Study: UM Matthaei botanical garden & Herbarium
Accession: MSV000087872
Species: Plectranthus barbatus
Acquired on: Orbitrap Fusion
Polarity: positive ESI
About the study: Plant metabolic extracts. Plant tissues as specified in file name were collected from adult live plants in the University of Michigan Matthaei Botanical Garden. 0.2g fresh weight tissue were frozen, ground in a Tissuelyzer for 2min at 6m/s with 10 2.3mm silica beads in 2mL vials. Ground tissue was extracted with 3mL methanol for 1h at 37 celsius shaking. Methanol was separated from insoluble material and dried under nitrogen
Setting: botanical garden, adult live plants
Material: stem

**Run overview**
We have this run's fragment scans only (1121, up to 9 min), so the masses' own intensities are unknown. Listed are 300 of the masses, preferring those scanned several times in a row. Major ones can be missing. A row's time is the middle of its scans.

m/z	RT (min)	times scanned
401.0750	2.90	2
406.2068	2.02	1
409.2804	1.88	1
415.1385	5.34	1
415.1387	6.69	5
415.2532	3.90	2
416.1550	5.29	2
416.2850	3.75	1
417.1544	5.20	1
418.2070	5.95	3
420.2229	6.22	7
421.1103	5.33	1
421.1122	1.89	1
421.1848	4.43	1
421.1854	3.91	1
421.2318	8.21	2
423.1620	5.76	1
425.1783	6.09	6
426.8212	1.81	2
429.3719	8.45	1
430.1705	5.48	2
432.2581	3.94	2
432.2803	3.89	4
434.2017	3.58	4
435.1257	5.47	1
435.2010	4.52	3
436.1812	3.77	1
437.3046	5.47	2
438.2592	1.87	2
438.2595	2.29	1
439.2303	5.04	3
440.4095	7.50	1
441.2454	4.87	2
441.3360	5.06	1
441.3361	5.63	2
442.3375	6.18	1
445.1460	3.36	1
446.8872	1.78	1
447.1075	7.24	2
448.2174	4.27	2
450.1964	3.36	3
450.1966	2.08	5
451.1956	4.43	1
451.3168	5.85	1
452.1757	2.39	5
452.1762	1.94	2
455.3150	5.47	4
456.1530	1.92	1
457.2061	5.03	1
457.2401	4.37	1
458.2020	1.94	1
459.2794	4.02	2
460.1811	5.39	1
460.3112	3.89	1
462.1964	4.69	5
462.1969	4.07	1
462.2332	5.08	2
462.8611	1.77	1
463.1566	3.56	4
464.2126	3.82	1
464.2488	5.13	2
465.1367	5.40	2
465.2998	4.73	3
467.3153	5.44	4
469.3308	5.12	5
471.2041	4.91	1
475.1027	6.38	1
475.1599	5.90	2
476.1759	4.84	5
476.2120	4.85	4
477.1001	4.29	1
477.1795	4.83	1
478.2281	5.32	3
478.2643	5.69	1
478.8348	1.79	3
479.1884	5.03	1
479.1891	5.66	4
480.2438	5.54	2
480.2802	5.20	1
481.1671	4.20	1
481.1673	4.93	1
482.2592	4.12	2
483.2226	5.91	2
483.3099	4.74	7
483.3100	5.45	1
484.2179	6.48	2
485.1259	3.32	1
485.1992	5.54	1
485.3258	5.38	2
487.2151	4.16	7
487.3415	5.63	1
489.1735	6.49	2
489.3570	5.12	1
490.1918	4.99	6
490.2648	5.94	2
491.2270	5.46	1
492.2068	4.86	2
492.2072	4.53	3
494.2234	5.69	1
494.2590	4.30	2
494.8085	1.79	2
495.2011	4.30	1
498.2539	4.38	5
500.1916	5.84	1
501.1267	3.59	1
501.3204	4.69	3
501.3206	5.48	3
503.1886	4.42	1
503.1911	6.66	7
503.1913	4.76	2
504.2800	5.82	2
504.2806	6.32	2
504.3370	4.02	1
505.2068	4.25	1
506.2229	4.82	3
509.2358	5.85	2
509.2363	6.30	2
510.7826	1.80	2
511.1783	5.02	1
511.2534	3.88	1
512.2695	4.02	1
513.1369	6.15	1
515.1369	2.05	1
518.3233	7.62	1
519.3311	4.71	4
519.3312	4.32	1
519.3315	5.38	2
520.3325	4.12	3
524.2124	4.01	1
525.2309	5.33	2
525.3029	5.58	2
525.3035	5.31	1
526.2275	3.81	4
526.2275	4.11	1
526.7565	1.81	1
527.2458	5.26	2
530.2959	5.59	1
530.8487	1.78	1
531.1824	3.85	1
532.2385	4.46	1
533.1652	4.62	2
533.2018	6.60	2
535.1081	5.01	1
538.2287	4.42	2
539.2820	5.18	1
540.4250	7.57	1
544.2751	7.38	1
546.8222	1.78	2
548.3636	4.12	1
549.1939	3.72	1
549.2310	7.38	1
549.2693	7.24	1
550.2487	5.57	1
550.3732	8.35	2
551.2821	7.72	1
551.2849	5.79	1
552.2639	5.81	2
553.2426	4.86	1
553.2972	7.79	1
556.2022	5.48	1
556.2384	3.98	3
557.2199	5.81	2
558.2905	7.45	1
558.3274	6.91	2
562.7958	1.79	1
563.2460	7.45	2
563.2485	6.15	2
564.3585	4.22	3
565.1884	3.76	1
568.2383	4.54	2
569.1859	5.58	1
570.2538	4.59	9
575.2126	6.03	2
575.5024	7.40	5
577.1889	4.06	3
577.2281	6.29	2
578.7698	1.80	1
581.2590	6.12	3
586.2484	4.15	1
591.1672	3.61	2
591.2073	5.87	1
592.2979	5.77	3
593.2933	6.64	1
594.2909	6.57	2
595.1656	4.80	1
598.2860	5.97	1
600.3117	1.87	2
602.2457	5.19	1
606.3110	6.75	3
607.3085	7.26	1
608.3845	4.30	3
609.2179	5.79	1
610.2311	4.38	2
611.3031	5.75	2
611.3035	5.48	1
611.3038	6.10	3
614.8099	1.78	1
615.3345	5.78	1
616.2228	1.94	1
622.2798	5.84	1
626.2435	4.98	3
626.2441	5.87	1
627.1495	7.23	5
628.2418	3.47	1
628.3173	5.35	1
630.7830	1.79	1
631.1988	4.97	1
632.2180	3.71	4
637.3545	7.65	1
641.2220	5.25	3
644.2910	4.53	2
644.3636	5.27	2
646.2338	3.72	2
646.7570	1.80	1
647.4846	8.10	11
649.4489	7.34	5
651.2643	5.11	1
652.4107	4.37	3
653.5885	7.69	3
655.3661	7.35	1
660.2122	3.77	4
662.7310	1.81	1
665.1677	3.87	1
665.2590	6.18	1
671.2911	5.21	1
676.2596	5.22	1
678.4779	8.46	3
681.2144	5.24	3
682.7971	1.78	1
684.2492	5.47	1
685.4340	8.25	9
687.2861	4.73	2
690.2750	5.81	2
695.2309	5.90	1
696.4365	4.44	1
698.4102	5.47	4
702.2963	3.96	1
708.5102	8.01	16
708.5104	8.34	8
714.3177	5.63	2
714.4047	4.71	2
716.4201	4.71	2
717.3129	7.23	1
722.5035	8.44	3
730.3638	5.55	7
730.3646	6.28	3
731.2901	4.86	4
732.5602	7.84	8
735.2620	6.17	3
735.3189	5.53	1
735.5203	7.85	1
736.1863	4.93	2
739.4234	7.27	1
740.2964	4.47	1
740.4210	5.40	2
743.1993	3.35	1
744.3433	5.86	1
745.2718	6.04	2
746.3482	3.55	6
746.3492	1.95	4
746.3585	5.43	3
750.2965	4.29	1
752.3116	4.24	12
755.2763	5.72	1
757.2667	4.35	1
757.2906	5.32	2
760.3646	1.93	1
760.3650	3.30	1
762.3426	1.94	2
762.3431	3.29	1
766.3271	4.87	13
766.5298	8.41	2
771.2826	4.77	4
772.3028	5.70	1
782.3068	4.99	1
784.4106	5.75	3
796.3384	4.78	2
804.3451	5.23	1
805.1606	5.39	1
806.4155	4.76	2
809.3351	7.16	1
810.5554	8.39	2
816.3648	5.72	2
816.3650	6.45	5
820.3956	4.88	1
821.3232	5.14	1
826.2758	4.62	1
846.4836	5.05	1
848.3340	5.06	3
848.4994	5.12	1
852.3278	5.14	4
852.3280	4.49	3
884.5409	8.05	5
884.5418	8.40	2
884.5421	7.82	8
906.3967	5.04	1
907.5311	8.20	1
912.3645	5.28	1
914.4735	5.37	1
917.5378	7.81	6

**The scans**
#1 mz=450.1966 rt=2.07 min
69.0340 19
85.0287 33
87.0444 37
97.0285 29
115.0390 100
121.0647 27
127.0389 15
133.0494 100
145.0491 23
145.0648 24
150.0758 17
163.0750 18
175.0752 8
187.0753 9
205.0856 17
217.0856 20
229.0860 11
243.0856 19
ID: osmanthuside H, OCC1(O)COC(OCC2OC(OCCc3ccc(O)cc3)C(O)C(O)C2O)C1O or a close isomer (C19H28O11, [M+NH4]+).
Peaks:
  69.0340 = C4H5O+
  85.0287 = C4H5O2+
  87.0444 = C4H7O2+
  97.0285 = C5H5O2+
  115.0390 = C5H7O3+
  121.0647 = C8H9O+
  127.0389 = C6H7O3+
  133.0494 = C5H9O4+
  145.0491 = C6H9O4+
  145.0648 = C10H9O+
  150.0758 = C5H12NO4+
  163.0750 = C10H11O2+
  175.0752 = C11H11O2+
  187.0753 = C12H11O2+
  205.0856 = C12H13O3+
  217.0856 = C13H13O3+
  229.0860 = C14H13O3+
  243.0856 = C11H15O6+

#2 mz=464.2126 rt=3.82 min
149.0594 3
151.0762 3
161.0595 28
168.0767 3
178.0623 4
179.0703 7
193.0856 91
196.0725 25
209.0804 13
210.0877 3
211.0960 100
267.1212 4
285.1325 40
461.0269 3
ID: Tentatively COc1cc(C=CCO)cc(OC)c1OC(CO)COC1OC(CO)C(O)C(O)C1O or a related isomer (C20H30O11, [M+NH4]+).
Candidates for C20H30O11 [M+NH4]+, with the chance of each:
  COc1cc(C=CCO)cc(OC)c1OC(CO)COC1OC(CO)C(O)C(O)C1O (0.39)
  something else (0.61)
Peaks:
  161.0595 = C10H9O2+
  179.0703 = C10H11O3+
  193.0856 = C11H13O3+
  196.0725 = C10H12O4+•
  209.0804 = C11H13O4+
  211.0960 = C11H15O4+
  285.1325 = C14H21O6+

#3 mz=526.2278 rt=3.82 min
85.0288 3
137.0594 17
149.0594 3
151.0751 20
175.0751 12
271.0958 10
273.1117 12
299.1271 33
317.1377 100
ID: Tentatively 4,7'-Epoxy-3'-methoxy-4',5,9,9'-lignanetetrol 9'-glucoside, COc1cc(C2Oc3c(O)cc(CCCO)cc3C2COC2OC(CO)C(O)C(O)C2O)ccc1O or a related isomer (C25H32O11, [M+NH4]+).
Candidates for C25H32O11 [M+NH4]+, with the chance of each:
  4,7'-Epoxy-3'-methoxy-4',5,9,9'-lignanetetrol 9'-glucoside, COc1cc(C2Oc3c(O)cc(CCCO)cc3C2COC2OC(CO)C(O)C(O)C2O)ccc1O (0.28)
  Massonianoside D, COc1cc(C2Oc3c(O)cc(CCCO)cc3C2CO)ccc1OC1OC(CO)C(O)C(O)C1O (0.04)
  something else (0.68)
Peaks:
  137.0594 = C8H9O2+
  151.0751 = C9H11O2+
  175.0751 = C11H11O2+
  271.0958 = C16H15O4+
  273.1117 = C16H17O4+
  299.1271 = C18H19O4+
  317.1377 = C18H21O5+

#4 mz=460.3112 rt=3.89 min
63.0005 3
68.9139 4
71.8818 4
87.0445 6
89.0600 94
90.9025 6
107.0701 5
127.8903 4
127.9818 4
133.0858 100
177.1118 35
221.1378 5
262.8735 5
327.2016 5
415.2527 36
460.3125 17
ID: Tentatively PEG-10EO, CCOCCOCCOCCOCCOCCOCCOCCOCCOCCO (C20H42O10, [M+NH4]+).
Candidates for C20H42O10 [M+NH4]+, with the chance of each:
  PEG-10EO, CCOCCOCCOCCOCCOCCOCCOCCOCCOCCO (0.53)
  something else (0.47)
Peaks:
  87.0445 = C4H7O2+
  89.0600 = C4H9O2+
  107.0701 = C4H11O3+
  133.0858 = C6H13O3+
  177.1118 = C8H17O4+
  221.1378 = C10H21O5+
  327.2016 = C14H31O8+
  415.2527 = C18H39O10+ loss of C2H7N
  460.3125 = precursor

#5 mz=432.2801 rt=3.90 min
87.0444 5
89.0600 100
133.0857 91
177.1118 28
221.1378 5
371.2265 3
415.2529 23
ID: Likely Nonaethylene glycol, OCCOCCOCCOCCOCCOCCOCCOCCOCCO (C18H38O10, [M+NH4]+).
Candidates for C18H38O10 [M+NH4]+, with the chance of each:
  Nonaethylene glycol, OCCOCCOCCOCCOCCOCCOCCOCCOCCO (0.88)
  something else (0.12)
Peaks:
  87.0444 = C4H7O2+
  89.0600 = C4H9O2+ from *CCOCCO
  133.0857 = C6H13O3+ from *CCOCCOCCO
  177.1118 = C8H17O4+ from *CCOCCOCCOCCO
  221.1378 = C10H21O5+ from *CCOCCOCCOCCOCCO
  415.2529 = C18H39O10+ loss of NH3

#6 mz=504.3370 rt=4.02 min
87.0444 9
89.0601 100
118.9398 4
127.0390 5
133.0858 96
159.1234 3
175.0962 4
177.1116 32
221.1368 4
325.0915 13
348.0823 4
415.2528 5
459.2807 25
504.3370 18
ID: Tentatively CCOCCOCCOCCOCCOCCOCCOCCOCCOCCOCCO (C22H46O11, [M+NH4]+). Class: Organooxygen compounds.
Candidates for C22H46O11 [M+NH4]+, with the chance of each:
  CCOCCOCCOCCOCCOCCOCCOCCOCCOCCOCCO (0.63)
  OCCOCCOCCOCCOCCCCOCCOCCOCCOCCOCCO (0.03)
  something else (0.34)
Peaks:
  87.0444 = C4H7O2+
  89.0601 = C4H9O2+
  127.0390 = C6H7O3+
  133.0858 = C6H13O3+
  175.0962 = C8H15O4+
  177.1116 = C8H17O4+
  415.2528 = C18H39O10+ loss of C4H11NO
  459.2807 = C20H43O11+ loss of C2H7N
  504.3370 = precursor

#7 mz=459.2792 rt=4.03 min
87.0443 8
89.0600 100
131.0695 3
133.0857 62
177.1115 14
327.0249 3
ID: decaethylene glycol, OCCOCCOCCOCCOCCOCCOCCOCCOCCOCCO; C20H42O11, [M+H]+. No standard was run.
Candidates for C20H42O11 [M+H]+, with the chance of each:
  decaethylene glycol, OCCOCCOCCOCCOCCOCCOCCOCCOCCOCCO (0.92)
  something else (0.08)
Peaks:
  87.0443 = C4H7O2+
  89.0600 = C4H9O2+ from *CCOCCO
  133.0857 = C6H13O3+ from *CCOCCOCCO
  177.1115 = C8H17O4+ from *CCOCCOCCOCCO

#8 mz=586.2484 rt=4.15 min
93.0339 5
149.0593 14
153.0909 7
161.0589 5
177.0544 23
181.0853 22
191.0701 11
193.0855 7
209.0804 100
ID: Tentatively Citrusin B, COc1cc(C(O)C(CO)Oc2c(OC)cc(C=CCO)cc2OC)ccc1OC1OC(CO)C(O)C(O)C1O or a related isomer (C27H36O13, [M+NH4]+).
Candidates for C27H36O13 [M+NH4]+, with the chance of each:
  Citrusin B, COc1cc(C(O)C(CO)Oc2c(OC)cc(C=CCO)cc2OC)ccc1OC1OC(CO)C(O)C(O)C1O (0.30)
  Guaiacylglycerol beta-sinapyl ether 7-O-glucoside, COc1cc(C(OC2OC(CO)C(O)C(O)C2O)C(CO)Oc2c(OC)cc(C=CCO)cc2OC)ccc1O (0.11)
  COc1cc(C(O)C(CO)Oc2c(OC)cc(C=CCOC3OC(CO)C(O)C(O)C3O)cc2OC)ccc1O (0.03)
  something else (0.56)
Peaks:
  93.0339 = C6H5O+
  149.0593 = C9H9O2+
  153.0909 = C9H13O2+
  161.0589 = C10H9O2+
  177.0544 = C10H9O3+
  181.0853 = C10H13O3+
  191.0701 = C11H11O3+
  193.0855 = C11H13O3+
  209.0804 = C11H13O4+

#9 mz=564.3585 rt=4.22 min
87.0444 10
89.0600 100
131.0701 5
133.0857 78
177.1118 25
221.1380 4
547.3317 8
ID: [M+NH4]+, C24H50O13, OCCOCCOCCOCCOCCOCCOCCOCCOCCOCCOCCOCCO, dodecaethylene glycol [level 2] Stereochemistry is not determined.
Peaks:
  87.0444 = C4H7O2+
  89.0600 = C4H9O2+ from *CCOCCO
  131.0701 = C6H11O3+
  133.0857 = C6H13O3+ from *CCOCCOCCO
  177.1118 = C8H17O4+ from *CCOCCOCCOCCO
  221.1380 = C10H21O5+ from *CCOCCOCCOCCOCCO
  547.3317 = C24H51O13+ loss of NH3

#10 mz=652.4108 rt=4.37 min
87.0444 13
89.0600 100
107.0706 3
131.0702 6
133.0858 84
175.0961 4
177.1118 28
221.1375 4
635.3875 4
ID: C28H58O15, [M+NH4]+: HO-PEG14-OH or an isomer (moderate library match). OCCOCCOCCOCCOCCOCCOCCOCCOCCOCCOCCOCCOCCOCCO.
Peaks:
  87.0444 = C4H7O2+
  89.0600 = C4H9O2+
  131.0702 = C6H11O3+
  133.0858 = C6H13O3+
  175.0961 = C8H15O4+
  177.1118 = C8H17O4+
  221.1375 = C10H21O5+

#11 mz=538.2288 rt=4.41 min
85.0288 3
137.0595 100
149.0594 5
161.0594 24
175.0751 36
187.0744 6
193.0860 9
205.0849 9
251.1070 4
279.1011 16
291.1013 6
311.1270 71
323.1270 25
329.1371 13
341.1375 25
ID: Formula C26H32O11, ion [M+NH4]+. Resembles Dehydrodiconiferyl alcohol 4-O-beta-D-glucopyranoside (c1(OC)cc(C2Oc3c(OC)cc(C=CCO)cc3C2CO)ccc1OC1OC(CO)C(O)C(O)C1O) but not peak for peak; possibly an isomer.
Peaks:
  85.0288 = C4H5O2+
  137.0595 = C8H9O2+
  149.0594 = C9H9O2+
  161.0594 = C10H9O2+
  175.0751 = C11H11O2+
  187.0744 = C12H11O2+
  193.0860 = C11H13O3+
  205.0849 = C12H13O3+
  251.1070 = C17H15O2+
  279.1011 = C18H15O3+
  291.1013 = C19H15O3+
  311.1270 = C19H19O4+
  341.1375 = C20H21O5+

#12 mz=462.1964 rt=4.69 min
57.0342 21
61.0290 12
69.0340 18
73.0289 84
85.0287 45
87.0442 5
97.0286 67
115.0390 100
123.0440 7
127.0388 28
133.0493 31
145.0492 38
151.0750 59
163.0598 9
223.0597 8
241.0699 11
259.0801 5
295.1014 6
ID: Tentatively C=CCc1ccc(O)c(OC2OC(COC3OCC(O)C(O)C3O)C(O)C(O)C2O)c1 or a related isomer (C20H28O11, [M+NH4]+).
Candidates for C20H28O11 [M+NH4]+, with the chance of each:
  Forsythenside L, C=CCc1ccc(OC2OC(COC3OCC(O)C(O)C3O)C(O)C(O)C2O)c(O)c1 (0.11)
  C=CCc1ccc(O)c(OC2OC(COC3OCC(O)C(O)C3O)C(O)C(O)C2O)c1 (0.11)
  something else (0.78)
Peaks:
  57.0342 = C3H5O+
  61.0290 = C2H5O2+
  69.0340 = C4H5O+
  73.0289 = C3H5O2+
  85.0287 = C4H5O2+
  87.0442 = C4H7O2+
  97.0286 = C5H5O2+
  115.0390 = C5H7O3+
  123.0440 = C7H7O2+
  127.0388 = C6H7O3+
  133.0493 = C5H9O4+
  145.0492 = C6H9O4+
  151.0750 = C9H11O2+
  163.0598 = C6H11O5+
  223.0597 = C11H11O5+
  241.0699 = C11H13O6+
  295.1014 = C11H19O9+

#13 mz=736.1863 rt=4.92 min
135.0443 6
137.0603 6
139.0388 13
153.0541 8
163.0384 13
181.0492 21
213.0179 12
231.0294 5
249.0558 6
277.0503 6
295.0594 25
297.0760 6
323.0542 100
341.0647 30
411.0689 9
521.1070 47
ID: [M+NH4]+ of C36H30O16. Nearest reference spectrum Salvianolic acid B, O=C(C=Cc1ccc(O)c2c1C(C(=O)OC(Cc1ccc(O)c(O)c1)C(=O)O)C(c1ccc(O)c(O)c1)O2)OC(Cc1ccc(O)c(O)c1)C(=O)O; the fit is partial, so an isomer is as likely.
Peaks:
  139.0388 = C7H7O3+
  181.0492 = C9H9O4+
  231.0294 = C12H7O5+
  295.0594 = C17H11O5+
  323.0542 = C18H11O6+
  341.0647 = C18H13O7+
  521.1070 = C27H21O11+

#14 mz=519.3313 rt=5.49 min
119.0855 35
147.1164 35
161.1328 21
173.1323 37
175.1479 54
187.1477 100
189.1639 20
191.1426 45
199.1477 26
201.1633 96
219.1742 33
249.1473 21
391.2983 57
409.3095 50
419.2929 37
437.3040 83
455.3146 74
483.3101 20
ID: Likely CC1(C)CCC2(C(=O)O)CCC3(C)C(=CCC4C5(C)CC(O)C(O)C(C)(C(=O)O)C5CCC43C)C2C1O or a close isomer (C30H46O7, [M+H]+).
Peaks:
  119.0855 = C9H11+
  147.1164 = C11H15+
  161.1328 = C12H17+
  173.1323 = C13H17+
  175.1479 = C13H19+
  187.1477 = C14H19+
  189.1639 = C14H21+
  191.1426 = C13H19O+
  199.1477 = C15H19+
  201.1633 = C15H21+
  219.1742 = C15H23O+
  391.2983 = C28H39O+
  409.3095 = C28H41O2+
  437.3040 = C29H41O3+
  455.3146 = C29H43O4+ loss of CH2O2 + H2O
  483.3101 = C30H43O5+ loss of 2 H2O

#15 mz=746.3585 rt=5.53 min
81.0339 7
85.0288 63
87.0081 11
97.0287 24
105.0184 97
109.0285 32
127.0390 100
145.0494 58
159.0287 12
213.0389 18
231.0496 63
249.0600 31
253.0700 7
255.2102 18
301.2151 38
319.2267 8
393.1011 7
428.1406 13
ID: Tentatively C=C1CC23CCC4C(C)(C(=O)OC5OC(COC(=O)CC(=O)O)C(O)C(O)C5O)CCCC4(C)C2CCC1(OC1OC(CO)C(O)C(O)C1O)C3 or a related isomer (C35H52O16, [M+NH4]+).
Candidates for C35H52O16 [M+NH4]+, with the chance of each:
  C=C1CC23CCC4C(C)(C(=O)OC5OC(COC(=O)CC(=O)O)C(O)C(O)C5O)CCCC4(C)C2CCC1(OC1OC(CO)C(O)C(O)C1O)C3 (0.26)
  something else (0.74)
Peaks:
  81.0339 = C5H5O+
  85.0288 = C4H5O2+
  87.0081 = C3H3O3+
  97.0287 = C5H5O2+
  105.0184 = C3H5O4+
  109.0285 = C6H5O2+
  127.0390 = C6H7O3+
  145.0494 = C6H9O4+
  159.0287 = C6H7O5+
  213.0389 = C9H9O6+
  231.0496 = C9H11O7+
  249.0600 = C9H13O8+
  253.0700 = C12H13O6+
  255.2102 = C19H27+
  301.2151 = C20H29O2+
  319.2267 = C20H31O3+
  428.1406 = C15H26NO13+

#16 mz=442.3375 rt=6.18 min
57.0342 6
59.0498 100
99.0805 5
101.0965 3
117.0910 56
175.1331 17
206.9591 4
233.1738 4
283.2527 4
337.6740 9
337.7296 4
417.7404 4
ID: Likely PPG (7), CC(O)COC(C)COC(C)COC(C)COC(C)COC(C)COC(C)CO (C21H44O8, [M+NH4]+).
Candidates for C21H44O8 [M+NH4]+, with the chance of each:
  PPG (7), CC(O)COC(C)COC(C)COC(C)COC(C)COC(C)COC(C)CO (0.85)
  CC(O)COCC(C)OCC(C)OCC(C)OCC(C)OCC(C)OCC(C)O (0.03)
  something else (0.12)
Peaks:
  57.0342 = C3H5O+
  59.0498 = C3H7O+
  99.0805 = C6H11O+
  117.0910 = C6H13O2+
  175.1331 = C9H19O3+

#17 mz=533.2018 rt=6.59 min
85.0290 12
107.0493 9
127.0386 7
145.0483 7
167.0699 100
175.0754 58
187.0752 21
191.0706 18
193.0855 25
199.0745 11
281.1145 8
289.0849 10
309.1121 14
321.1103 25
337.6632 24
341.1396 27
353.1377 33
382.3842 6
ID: Tentatively COc1cc(C2Oc3c(OC)cc(C=CCO)cc3C2COC2OC(CO)C(O)C(O)C2O)cc(OC)c1O or a related isomer (C27H34O12, [M+H-H2O]+). Class: 2-arylbenzofuran flavonoids.
Peaks:
  85.0290 = C4H5O2+
  107.0493 = C7H7O+
  127.0386 = C6H7O3+
  167.0699 = C9H11O3+
  175.0754 = C11H11O2+
  187.0752 = C12H11O2+
  191.0706 = C11H11O3+
  193.0855 = C11H13O3+
  199.0745 = C13H11O2+
  289.0849 = C19H13O3+
  309.1121 = C19H17O4+
  353.1377 = C21H21O5+

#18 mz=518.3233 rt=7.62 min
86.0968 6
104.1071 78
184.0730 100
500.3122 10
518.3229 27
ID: [M+H]+ of LPC 18:3, C26H48NO7P (rule-based lipid annotation).
Peaks:
  86.0968 = C5H12N+
  104.1071 = C5H14NO+
  184.0730 = C5H15NO4P+
  500.3122 = C26H47NO6P+ loss of H2O
  518.3229 = precursor

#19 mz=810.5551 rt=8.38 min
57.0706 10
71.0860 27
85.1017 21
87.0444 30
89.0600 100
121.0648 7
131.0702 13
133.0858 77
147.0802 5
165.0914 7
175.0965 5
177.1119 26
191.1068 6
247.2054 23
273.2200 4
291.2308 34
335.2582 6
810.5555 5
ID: Tentatively CCCCCCCCCc1ccc(OCCOCCOCCOCCOCCOCCOCCOCCOCCOCCOCCOCCOCCO)cc1 or a related isomer (C41H76O14, [M+NH4]+).
Candidates for C41H76O14 [M+NH4]+, with the chance of each:
  CCCCCCCCCc1ccc(OCCOCCOCCOCCOCCOCCOCCOCCOCCOCCOCCOCCOCCO)cc1 (0.23)
  CCCCCCC(C)(C)c1ccc(OCCOCCOCCOCCOCCOCCOCCOCCOCCOCCOCCOCCOCCO)cc1 (0.05)
  CCC(C)CCC(CC)c1ccc(OCCOCCOCCOCCOCCOCCOCCOCCOCCOCCOCCOCCOCCO)cc1 (0.05)
  CCCCCC(C)(CC)c1ccc(OCCOCCOCCOCCOCCOCCOCCOCCOCCOCCOCCOCCOCCO)cc1 (0.03)
  something else (0.64)
Peaks:
  57.0706 = C4H9+
  71.0860 = C5H11+
  85.1017 = C6H13+
  87.0444 = C4H7O2+
  89.0600 = C4H9O2+
  121.0648 = C8H9O+
  131.0702 = C6H11O3+
  133.0858 = C6H13O3+
  147.0802 = C10H11O+
  165.0914 = C10H13O2+
  175.0965 = C8H15O4+
  177.1119 = C8H17O4+
  191.1068 = C12H15O2+
  247.2054 = C17H27O+
  291.2308 = C19H31O2+
  335.2582 = C21H35O3+
  810.5555 = precursor

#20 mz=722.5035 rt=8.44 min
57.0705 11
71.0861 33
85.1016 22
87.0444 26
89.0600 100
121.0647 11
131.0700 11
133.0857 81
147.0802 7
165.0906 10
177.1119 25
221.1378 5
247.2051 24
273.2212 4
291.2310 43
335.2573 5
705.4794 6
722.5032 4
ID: Tentatively CCCCCCCCCc1ccc(OCCOCCOCCOCCOCCOCCOCCOCCOCCOCCOCCO)cc1 or a related isomer (C37H68O12, [M+NH4]+). Class: Phenol ethers.
Candidates for C37H68O12 [M+NH4]+, with the chance of each:
  CCCCCCCCCc1ccc(OCCOCCOCCOCCOCCOCCOCCOCCOCCOCCOCCO)cc1 (0.37)
  CCCCCCC(C)(C)c1ccc(OCCOCCOCCOCCOCCOCCOCCOCCOCCOCCOCCO)cc1 (0.11)
  CCC(C)CCC(CC)c1ccc(OCCOCCOCCOCCOCCOCCOCCOCCOCCOCCOCCO)cc1 (0.06)
  something else (0.46)
Peaks:
  57.0705 = C4H9+
  71.0861 = C5H11+
  85.1016 = C6H13+
  87.0444 = C4H7O2+
  89.0600 = C4H9O2+
  121.0647 = C8H9O+
  131.0700 = C6H11O3+
  133.0857 = C6H13O3+
  147.0802 = C10H11O+
  165.0906 = C10H13O2+
  177.1119 = C8H17O4+
  221.1378 = C10H21O5+
  247.2051 = C17H27O+
  273.2212 = C19H29O+
  291.2310 = C19H31O2+
  335.2573 = C21H35O3+
  705.4794 = C37H69O12+ loss of NH3
  722.5032 = precursor

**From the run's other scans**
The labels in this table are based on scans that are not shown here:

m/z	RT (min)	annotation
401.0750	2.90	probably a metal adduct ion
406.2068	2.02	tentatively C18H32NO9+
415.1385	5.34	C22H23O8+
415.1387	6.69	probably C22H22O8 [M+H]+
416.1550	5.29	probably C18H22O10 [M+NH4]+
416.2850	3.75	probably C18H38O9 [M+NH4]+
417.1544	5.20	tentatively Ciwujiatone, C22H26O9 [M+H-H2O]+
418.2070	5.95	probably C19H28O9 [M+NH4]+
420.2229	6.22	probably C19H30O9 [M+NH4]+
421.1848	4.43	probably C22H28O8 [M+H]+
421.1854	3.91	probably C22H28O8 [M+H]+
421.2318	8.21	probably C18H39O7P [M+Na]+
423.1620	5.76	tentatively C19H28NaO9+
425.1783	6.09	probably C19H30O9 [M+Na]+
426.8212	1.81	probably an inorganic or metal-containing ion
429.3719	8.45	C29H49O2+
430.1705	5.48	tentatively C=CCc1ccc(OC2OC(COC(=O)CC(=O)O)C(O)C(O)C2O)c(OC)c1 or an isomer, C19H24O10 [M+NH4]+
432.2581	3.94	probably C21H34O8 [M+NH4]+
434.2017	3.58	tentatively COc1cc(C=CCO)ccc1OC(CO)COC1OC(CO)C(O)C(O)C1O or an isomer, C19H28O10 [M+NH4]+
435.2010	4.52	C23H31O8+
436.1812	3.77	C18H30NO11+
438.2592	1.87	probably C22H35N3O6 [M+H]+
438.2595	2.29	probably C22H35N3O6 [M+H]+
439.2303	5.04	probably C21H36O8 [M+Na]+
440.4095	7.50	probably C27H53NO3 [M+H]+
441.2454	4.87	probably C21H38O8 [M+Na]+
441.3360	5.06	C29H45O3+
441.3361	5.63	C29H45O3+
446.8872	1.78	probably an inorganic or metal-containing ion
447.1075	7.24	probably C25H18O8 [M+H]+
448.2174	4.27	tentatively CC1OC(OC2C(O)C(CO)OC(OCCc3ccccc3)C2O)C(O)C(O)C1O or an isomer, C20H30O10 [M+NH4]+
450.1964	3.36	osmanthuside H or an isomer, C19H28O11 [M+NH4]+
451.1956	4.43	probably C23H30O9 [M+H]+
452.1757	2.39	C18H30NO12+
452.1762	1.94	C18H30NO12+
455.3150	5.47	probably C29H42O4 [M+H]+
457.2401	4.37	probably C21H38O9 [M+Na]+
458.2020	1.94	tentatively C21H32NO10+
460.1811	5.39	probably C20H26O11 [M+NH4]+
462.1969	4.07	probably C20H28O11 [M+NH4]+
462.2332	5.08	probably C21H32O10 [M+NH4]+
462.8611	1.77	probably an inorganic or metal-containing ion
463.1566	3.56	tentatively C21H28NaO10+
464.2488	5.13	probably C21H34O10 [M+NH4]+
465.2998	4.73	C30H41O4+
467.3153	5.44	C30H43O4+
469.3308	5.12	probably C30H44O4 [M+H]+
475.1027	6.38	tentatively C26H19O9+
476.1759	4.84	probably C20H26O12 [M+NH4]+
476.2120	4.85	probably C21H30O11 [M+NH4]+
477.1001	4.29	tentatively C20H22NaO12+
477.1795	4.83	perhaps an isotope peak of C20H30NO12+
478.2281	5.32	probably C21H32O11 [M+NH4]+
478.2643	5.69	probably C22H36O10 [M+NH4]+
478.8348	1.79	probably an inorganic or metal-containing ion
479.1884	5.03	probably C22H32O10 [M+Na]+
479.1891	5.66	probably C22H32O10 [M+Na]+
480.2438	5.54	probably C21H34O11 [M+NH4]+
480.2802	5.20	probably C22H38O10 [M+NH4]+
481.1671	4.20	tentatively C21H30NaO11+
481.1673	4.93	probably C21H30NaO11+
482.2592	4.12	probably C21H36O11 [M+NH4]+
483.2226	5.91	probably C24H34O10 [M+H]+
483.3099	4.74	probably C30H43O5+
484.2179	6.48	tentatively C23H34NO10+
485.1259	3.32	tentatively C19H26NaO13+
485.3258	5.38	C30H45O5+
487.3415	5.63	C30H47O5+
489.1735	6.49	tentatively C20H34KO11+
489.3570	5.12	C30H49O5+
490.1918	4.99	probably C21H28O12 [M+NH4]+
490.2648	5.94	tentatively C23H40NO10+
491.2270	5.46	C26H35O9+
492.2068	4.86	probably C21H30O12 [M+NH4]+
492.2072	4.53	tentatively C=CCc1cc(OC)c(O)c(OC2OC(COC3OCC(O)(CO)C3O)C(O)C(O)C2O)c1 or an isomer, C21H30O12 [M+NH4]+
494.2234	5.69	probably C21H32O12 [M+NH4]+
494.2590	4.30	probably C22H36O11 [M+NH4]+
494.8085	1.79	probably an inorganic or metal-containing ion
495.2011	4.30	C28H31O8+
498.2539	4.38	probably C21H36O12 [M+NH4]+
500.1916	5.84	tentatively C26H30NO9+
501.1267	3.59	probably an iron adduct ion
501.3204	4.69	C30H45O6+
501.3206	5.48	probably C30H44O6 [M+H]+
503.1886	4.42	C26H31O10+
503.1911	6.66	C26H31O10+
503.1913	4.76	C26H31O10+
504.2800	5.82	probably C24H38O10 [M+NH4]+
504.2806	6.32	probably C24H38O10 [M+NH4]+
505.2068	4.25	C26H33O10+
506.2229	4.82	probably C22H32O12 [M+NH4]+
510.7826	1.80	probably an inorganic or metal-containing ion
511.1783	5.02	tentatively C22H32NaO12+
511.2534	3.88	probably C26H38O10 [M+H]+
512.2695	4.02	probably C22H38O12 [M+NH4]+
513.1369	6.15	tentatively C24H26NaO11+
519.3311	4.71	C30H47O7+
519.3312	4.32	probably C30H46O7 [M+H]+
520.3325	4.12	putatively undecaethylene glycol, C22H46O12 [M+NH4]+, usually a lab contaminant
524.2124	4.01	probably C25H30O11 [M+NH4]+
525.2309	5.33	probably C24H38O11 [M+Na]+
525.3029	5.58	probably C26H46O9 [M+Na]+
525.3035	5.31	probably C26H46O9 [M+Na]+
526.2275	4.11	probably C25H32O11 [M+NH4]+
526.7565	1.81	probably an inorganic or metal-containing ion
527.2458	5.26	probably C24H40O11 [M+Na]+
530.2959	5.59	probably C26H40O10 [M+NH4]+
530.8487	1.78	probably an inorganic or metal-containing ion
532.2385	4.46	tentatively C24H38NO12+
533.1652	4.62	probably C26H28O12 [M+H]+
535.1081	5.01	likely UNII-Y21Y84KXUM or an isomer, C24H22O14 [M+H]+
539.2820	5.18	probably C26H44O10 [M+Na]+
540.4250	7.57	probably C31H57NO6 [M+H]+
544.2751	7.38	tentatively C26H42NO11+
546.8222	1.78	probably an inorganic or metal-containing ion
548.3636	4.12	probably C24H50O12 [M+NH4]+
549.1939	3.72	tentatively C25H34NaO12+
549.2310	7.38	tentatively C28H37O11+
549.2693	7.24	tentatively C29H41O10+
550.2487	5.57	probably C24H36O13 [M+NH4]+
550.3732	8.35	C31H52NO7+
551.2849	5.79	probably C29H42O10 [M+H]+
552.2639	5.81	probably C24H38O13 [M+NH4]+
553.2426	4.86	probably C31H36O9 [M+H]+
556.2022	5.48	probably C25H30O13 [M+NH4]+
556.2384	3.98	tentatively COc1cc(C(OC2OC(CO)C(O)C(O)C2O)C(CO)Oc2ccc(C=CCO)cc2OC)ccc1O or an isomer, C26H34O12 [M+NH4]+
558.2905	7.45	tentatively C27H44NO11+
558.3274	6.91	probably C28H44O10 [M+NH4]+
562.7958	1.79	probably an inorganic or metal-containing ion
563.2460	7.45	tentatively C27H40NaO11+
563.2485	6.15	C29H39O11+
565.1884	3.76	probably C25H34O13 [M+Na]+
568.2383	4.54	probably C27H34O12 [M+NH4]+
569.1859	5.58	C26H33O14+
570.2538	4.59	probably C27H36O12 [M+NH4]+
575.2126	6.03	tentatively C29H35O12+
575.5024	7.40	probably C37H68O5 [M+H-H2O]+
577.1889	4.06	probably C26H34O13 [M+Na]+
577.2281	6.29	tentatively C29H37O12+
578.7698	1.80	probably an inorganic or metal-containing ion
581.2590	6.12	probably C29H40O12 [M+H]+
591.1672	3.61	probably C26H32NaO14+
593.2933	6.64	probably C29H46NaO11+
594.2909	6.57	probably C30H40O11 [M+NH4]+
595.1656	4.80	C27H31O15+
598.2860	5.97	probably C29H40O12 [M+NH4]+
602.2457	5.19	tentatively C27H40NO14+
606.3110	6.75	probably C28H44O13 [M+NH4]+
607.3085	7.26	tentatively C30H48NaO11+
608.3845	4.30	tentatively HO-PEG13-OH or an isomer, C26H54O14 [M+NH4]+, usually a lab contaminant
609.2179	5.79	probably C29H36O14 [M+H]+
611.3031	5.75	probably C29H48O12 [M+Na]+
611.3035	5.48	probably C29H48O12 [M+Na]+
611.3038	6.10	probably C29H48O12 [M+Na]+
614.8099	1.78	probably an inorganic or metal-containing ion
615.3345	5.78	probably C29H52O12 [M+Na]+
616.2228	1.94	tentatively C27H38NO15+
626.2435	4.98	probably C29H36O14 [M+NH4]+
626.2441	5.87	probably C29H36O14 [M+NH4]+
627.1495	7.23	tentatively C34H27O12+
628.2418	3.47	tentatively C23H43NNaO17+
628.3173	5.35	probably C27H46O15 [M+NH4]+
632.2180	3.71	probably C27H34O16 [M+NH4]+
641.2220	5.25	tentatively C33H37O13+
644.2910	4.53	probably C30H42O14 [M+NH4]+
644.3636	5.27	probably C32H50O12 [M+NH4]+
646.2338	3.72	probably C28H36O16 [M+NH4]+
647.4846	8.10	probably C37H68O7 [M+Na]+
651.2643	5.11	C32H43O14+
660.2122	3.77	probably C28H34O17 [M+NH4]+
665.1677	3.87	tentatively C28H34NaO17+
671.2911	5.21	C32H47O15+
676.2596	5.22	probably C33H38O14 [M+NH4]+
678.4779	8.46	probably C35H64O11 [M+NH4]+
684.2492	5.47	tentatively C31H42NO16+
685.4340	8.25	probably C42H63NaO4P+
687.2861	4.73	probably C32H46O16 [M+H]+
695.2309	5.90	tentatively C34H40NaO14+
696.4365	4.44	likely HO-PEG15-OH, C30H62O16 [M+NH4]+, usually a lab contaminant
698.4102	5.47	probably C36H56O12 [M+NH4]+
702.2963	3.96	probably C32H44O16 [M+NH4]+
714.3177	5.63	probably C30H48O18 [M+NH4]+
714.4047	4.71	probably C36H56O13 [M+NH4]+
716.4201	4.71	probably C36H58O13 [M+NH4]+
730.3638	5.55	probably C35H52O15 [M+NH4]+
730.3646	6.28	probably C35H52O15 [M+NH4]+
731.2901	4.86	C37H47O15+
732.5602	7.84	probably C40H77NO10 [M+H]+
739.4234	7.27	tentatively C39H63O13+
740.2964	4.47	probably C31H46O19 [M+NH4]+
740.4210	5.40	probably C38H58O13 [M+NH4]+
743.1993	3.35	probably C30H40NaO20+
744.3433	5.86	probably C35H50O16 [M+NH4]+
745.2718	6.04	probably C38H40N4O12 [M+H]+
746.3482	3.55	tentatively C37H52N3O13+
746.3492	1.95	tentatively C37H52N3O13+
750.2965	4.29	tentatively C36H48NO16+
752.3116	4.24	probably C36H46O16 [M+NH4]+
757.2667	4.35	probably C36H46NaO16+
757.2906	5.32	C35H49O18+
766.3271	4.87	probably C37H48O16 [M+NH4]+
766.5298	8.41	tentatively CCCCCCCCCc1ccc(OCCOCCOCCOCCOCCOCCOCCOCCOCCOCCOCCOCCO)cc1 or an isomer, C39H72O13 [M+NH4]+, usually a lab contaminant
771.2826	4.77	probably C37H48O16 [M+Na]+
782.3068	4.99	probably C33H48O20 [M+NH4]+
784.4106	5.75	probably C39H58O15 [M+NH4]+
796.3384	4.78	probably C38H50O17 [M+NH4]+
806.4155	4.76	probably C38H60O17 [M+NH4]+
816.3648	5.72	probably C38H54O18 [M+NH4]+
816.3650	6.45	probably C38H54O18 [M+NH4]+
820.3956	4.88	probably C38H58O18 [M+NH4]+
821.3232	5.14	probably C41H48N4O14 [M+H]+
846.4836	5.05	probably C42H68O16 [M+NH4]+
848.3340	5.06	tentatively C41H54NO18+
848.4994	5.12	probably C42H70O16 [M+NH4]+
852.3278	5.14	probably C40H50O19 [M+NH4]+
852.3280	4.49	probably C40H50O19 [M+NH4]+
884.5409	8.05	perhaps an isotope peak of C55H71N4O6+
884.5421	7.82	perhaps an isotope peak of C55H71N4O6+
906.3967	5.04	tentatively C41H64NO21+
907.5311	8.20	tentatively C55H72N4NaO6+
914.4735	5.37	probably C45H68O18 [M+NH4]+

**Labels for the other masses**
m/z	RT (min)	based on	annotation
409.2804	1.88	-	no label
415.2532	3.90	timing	probably [M+H]+ of the molecule that gives 432.2803 (likely Nonaethylene glycol), usually a lab contaminant
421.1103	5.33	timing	probably [M+Na]+ of the molecule that gives 416.1550 (C18H22O10)
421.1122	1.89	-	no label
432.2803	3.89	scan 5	likely Nonaethylene glycol, C18H38O10 [M+NH4]+, usually a lab contaminant
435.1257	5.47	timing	probably [M+Na]+ of the molecule that gives 430.1705 (C19H24O10)
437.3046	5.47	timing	probably [M+H-H2O]+ of the molecule that gives 455.3150 (C29H42O4)
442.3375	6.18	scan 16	likely PPG (7), C21H44O8 [M+NH4]+, usually a lab contaminant
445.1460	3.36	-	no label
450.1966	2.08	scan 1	osmanthuside H or an isomer, C19H28O11 [M+NH4]+
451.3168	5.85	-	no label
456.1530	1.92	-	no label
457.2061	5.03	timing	probably [M+H]+ of the molecule that gives 479.1884 (C22H32O10)
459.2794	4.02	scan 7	decaethylene glycol, C20H42O11 [M+H]+, usually a lab contaminant
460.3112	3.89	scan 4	tentatively PEG-10EO, C20H42O10 [M+NH4]+, usually a lab contaminant
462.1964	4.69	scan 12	tentatively C=CCc1ccc(O)c(OC2OC(COC3OCC(O)C(O)C3O)C(O)C(O)C2O)c1 or an isomer, C20H28O11 [M+NH4]+
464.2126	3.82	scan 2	tentatively COc1cc(C=CCO)cc(OC)c1OC(CO)COC1OC(CO)C(O)C(O)C1O or an isomer, C20H30O11 [M+NH4]+
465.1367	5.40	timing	probably [M+Na]+ of the molecule that gives 460.1811 (C20H26O11)
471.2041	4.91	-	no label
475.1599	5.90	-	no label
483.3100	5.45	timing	probably [M+H-2H2O]+ of the molecule that gives 519.3315 (C30H46O7)
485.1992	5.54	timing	probably [M+Na]+ of the molecule that gives 480.2438 (C21H34O11)
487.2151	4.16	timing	probably [M+Na]+ of the molecule that gives 482.2592 (C21H36O11)
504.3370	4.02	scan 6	tentatively CCOCCOCCOCCOCCOCCOCCOCCOCCOCCOCCO, C22H46O11 [M+NH4]+, usually a lab contaminant
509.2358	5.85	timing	probably [M+Na]+ of the molecule that gives 504.2800 (C24H38O10)
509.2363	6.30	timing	probably [M+Na]+ of the molecule that gives 504.2806 (C24H38O10)
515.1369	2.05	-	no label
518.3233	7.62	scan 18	LPC 18:3, C26H48NO7P [M+H]+
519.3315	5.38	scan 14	likely CC1(C)CCC2(C(=O)O)CCC3(C)C(=CCC4C5(C)CC(O)C(O)C(C)(C(=O)O)C5CCC43C)C2C1O or an isomer, C30H46O7 [M+H]+
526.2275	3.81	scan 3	tentatively 4,7'-Epoxy-3'-methoxy-4',5,9,9'-lignanetetrol 9'-glucoside or an isomer, C25H32O11 [M+NH4]+
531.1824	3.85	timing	probably [M+Na]+ of the molecule that gives 526.2275 (C25H32O11)
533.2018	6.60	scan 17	tentatively COc1cc(C2Oc3c(OC)cc(C=CCO)cc3C2COC2OC(CO)C(O)C(O)C2O)cc(OC)c1O or an isomer, C27H34O12 [M+H-H2O]+
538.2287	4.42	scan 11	tentatively Dehydrodiconiferyl alcohol 4-O-beta-D-glucopyranoside or an isomer, C26H32O11 [M+NH4]+
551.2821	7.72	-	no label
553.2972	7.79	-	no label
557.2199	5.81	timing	probably [M+Na]+ of the molecule that gives 552.2639 (C24H38O13)
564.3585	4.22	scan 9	putatively dodecaethylene glycol, C24H50O13 [M+NH4]+, usually a lab contaminant
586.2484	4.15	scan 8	tentatively Citrusin B or an isomer, C27H36O13 [M+NH4]+
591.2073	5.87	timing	probably [M+H-H2O]+ of the molecule that gives 626.2441 (C29H36O14)
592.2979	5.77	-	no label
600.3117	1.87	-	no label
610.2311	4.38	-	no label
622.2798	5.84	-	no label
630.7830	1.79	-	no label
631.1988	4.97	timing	probably [M+Na]+ of the molecule that gives 626.2435 (C29H36O14)
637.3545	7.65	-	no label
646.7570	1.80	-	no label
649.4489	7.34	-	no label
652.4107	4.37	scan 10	tentatively HO-PEG14-OH or an isomer, C28H58O15 [M+NH4]+, usually a lab contaminant
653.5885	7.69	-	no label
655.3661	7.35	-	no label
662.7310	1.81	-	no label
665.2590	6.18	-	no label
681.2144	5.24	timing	probably [M+Na]+ of the molecule that gives 676.2596 (C33H38O14)
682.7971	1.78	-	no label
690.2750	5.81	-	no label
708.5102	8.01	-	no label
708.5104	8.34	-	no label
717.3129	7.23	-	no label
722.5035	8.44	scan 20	tentatively CCCCCCCCCc1ccc(OCCOCCOCCOCCOCCOCCOCCOCCOCCOCCOCCO)cc1 or an isomer, C37H68O12 [M+NH4]+, usually a lab contaminant
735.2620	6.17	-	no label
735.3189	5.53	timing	probably [M+Na]+ of the molecule that gives 730.3638 (C35H52O15)
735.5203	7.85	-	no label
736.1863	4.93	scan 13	tentatively Salvianolic acid B or an isomer, C36H30O16 [M+NH4]+
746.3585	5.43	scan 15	tentatively C=C1CC23CCC4C(C)(C(=O)OC5OC(COC(=O)CC(=O)O)C(O)C(O)C5O)CCCC4(C)C2CCC1(OC1OC(CO)C(O)C(O)C1O)C3 or an isomer, C35H52O16 [M+NH4]+
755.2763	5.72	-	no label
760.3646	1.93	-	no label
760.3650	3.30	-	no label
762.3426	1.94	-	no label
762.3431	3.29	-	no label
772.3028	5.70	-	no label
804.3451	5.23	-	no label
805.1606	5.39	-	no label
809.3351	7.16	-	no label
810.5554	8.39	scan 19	tentatively CCCCCCCCCc1ccc(OCCOCCOCCOCCOCCOCCOCCOCCOCCOCCOCCOCCOCCO)cc1 or an isomer, C41H76O14 [M+NH4]+, usually a lab contaminant
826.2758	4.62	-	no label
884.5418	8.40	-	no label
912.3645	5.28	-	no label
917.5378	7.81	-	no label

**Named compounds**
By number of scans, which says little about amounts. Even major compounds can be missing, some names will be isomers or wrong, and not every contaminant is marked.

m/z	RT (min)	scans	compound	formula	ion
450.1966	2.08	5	osmanthuside H or an isomer	C19H28O11	[M+NH4]+
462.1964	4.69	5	tentatively C=CCc1ccc(O)c(OC2OC(COC3OCC(O)C(O)C3O)C(O)C(O)C2O)c1 or an isomer	C20H28O11	[M+NH4]+
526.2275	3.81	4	tentatively 4,7'-Epoxy-3'-methoxy-4',5,9,9'-lignanetetrol 9'-glucoside or an isomer	C25H32O11	[M+NH4]+
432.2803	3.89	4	likely Nonaethylene glycol, usually a lab contaminant	C18H38O10	[M+NH4]+
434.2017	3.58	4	tentatively COc1cc(C=CCO)ccc1OC(CO)COC1OC(CO)C(O)C(O)C1O or an isomer	C19H28O10	[M+NH4]+
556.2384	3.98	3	tentatively COc1cc(C(OC2OC(CO)C(O)C(O)C2O)C(CO)Oc2ccc(C=CCO)cc2OC)ccc1O or an isomer	C26H34O12	[M+NH4]+
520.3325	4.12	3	putatively undecaethylene glycol, usually a lab contaminant	C22H46O12	[M+NH4]+
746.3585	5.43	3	tentatively C=C1CC23CCC4C(C)(C(=O)OC5OC(COC(=O)CC(=O)O)C(O)C(O)C5O)CCCC4(C)C2CCC1(OC1OC(CO)C(O)C(O)C1O)C3 or an isomer	C35H52O16	[M+NH4]+
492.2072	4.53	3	tentatively C=CCc1cc(OC)c(O)c(OC2OC(COC3OCC(O)(CO)C3O)C(O)C(O)C2O)c1 or an isomer	C21H30O12	[M+NH4]+
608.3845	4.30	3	tentatively HO-PEG13-OH or an isomer, usually a lab contaminant	C26H54O14	[M+NH4]+
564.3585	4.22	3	putatively dodecaethylene glycol, usually a lab contaminant	C24H50O13	[M+NH4]+
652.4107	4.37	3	tentatively HO-PEG14-OH or an isomer, usually a lab contaminant	C28H58O15	[M+NH4]+
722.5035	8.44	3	tentatively CCCCCCCCCc1ccc(OCCOCCOCCOCCOCCOCCOCCOCCOCCOCCOCCO)cc1 or an isomer, usually a lab contaminant	C37H68O12	[M+NH4]+
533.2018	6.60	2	tentatively COc1cc(C2Oc3c(OC)cc(C=CCO)cc3C2COC2OC(CO)C(O)C(O)C2O)cc(OC)c1O or an isomer	C27H34O12	[M+H-H2O]+
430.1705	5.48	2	tentatively C=CCc1ccc(OC2OC(COC(=O)CC(=O)O)C(O)C(O)C2O)c(OC)c1 or an isomer	C19H24O10	[M+NH4]+
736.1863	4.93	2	tentatively Salvianolic acid B or an isomer	C36H30O16	[M+NH4]+
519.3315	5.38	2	likely CC1(C)CCC2(C(=O)O)CCC3(C)C(=CCC4C5(C)CC(O)C(O)C(C)(C(=O)O)C5CCC43C)C2C1O or an isomer	C30H46O7	[M+H]+
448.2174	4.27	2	tentatively CC1OC(OC2C(O)C(CO)OC(OCCc3ccccc3)C2O)C(O)C(O)C1O or an isomer	C20H30O10	[M+NH4]+
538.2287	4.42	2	tentatively Dehydrodiconiferyl alcohol 4-O-beta-D-glucopyranoside or an isomer	C26H32O11	[M+NH4]+
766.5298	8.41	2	tentatively CCCCCCCCCc1ccc(OCCOCCOCCOCCOCCOCCOCCOCCOCCOCCOCCOCCO)cc1 or an isomer, usually a lab contaminant	C39H72O13	[M+NH4]+
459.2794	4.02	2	decaethylene glycol, usually a lab contaminant	C20H42O11	[M+H]+
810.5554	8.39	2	tentatively CCCCCCCCCc1ccc(OCCOCCOCCOCCOCCOCCOCCOCCOCCOCCOCCOCCOCCO)cc1 or an isomer, usually a lab contaminant	C41H76O14	[M+NH4]+
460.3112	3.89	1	tentatively PEG-10EO, usually a lab contaminant	C20H42O10	[M+NH4]+
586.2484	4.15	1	tentatively Citrusin B or an isomer	C27H36O13	[M+NH4]+
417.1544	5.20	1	tentatively Ciwujiatone	C22H26O9	[M+H-H2O]+
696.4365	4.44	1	likely HO-PEG15-OH, usually a lab contaminant	C30H62O16	[M+NH4]+
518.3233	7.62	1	LPC 18:3	C26H48NO7P	[M+H]+
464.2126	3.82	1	tentatively COc1cc(C=CCO)cc(OC)c1OC(CO)COC1OC(CO)C(O)C(O)C1O or an isomer	C20H30O11	[M+NH4]+
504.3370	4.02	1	tentatively CCOCCOCCOCCOCCOCCOCCOCCOCCOCCOCCO, usually a lab contaminant	C22H46O11	[M+NH4]+
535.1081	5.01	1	likely UNII-Y21Y84KXUM or an isomer	C24H22O14	[M+H]+
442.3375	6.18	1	likely PPG (7), usually a lab contaminant	C21H44O8	[M+NH4]+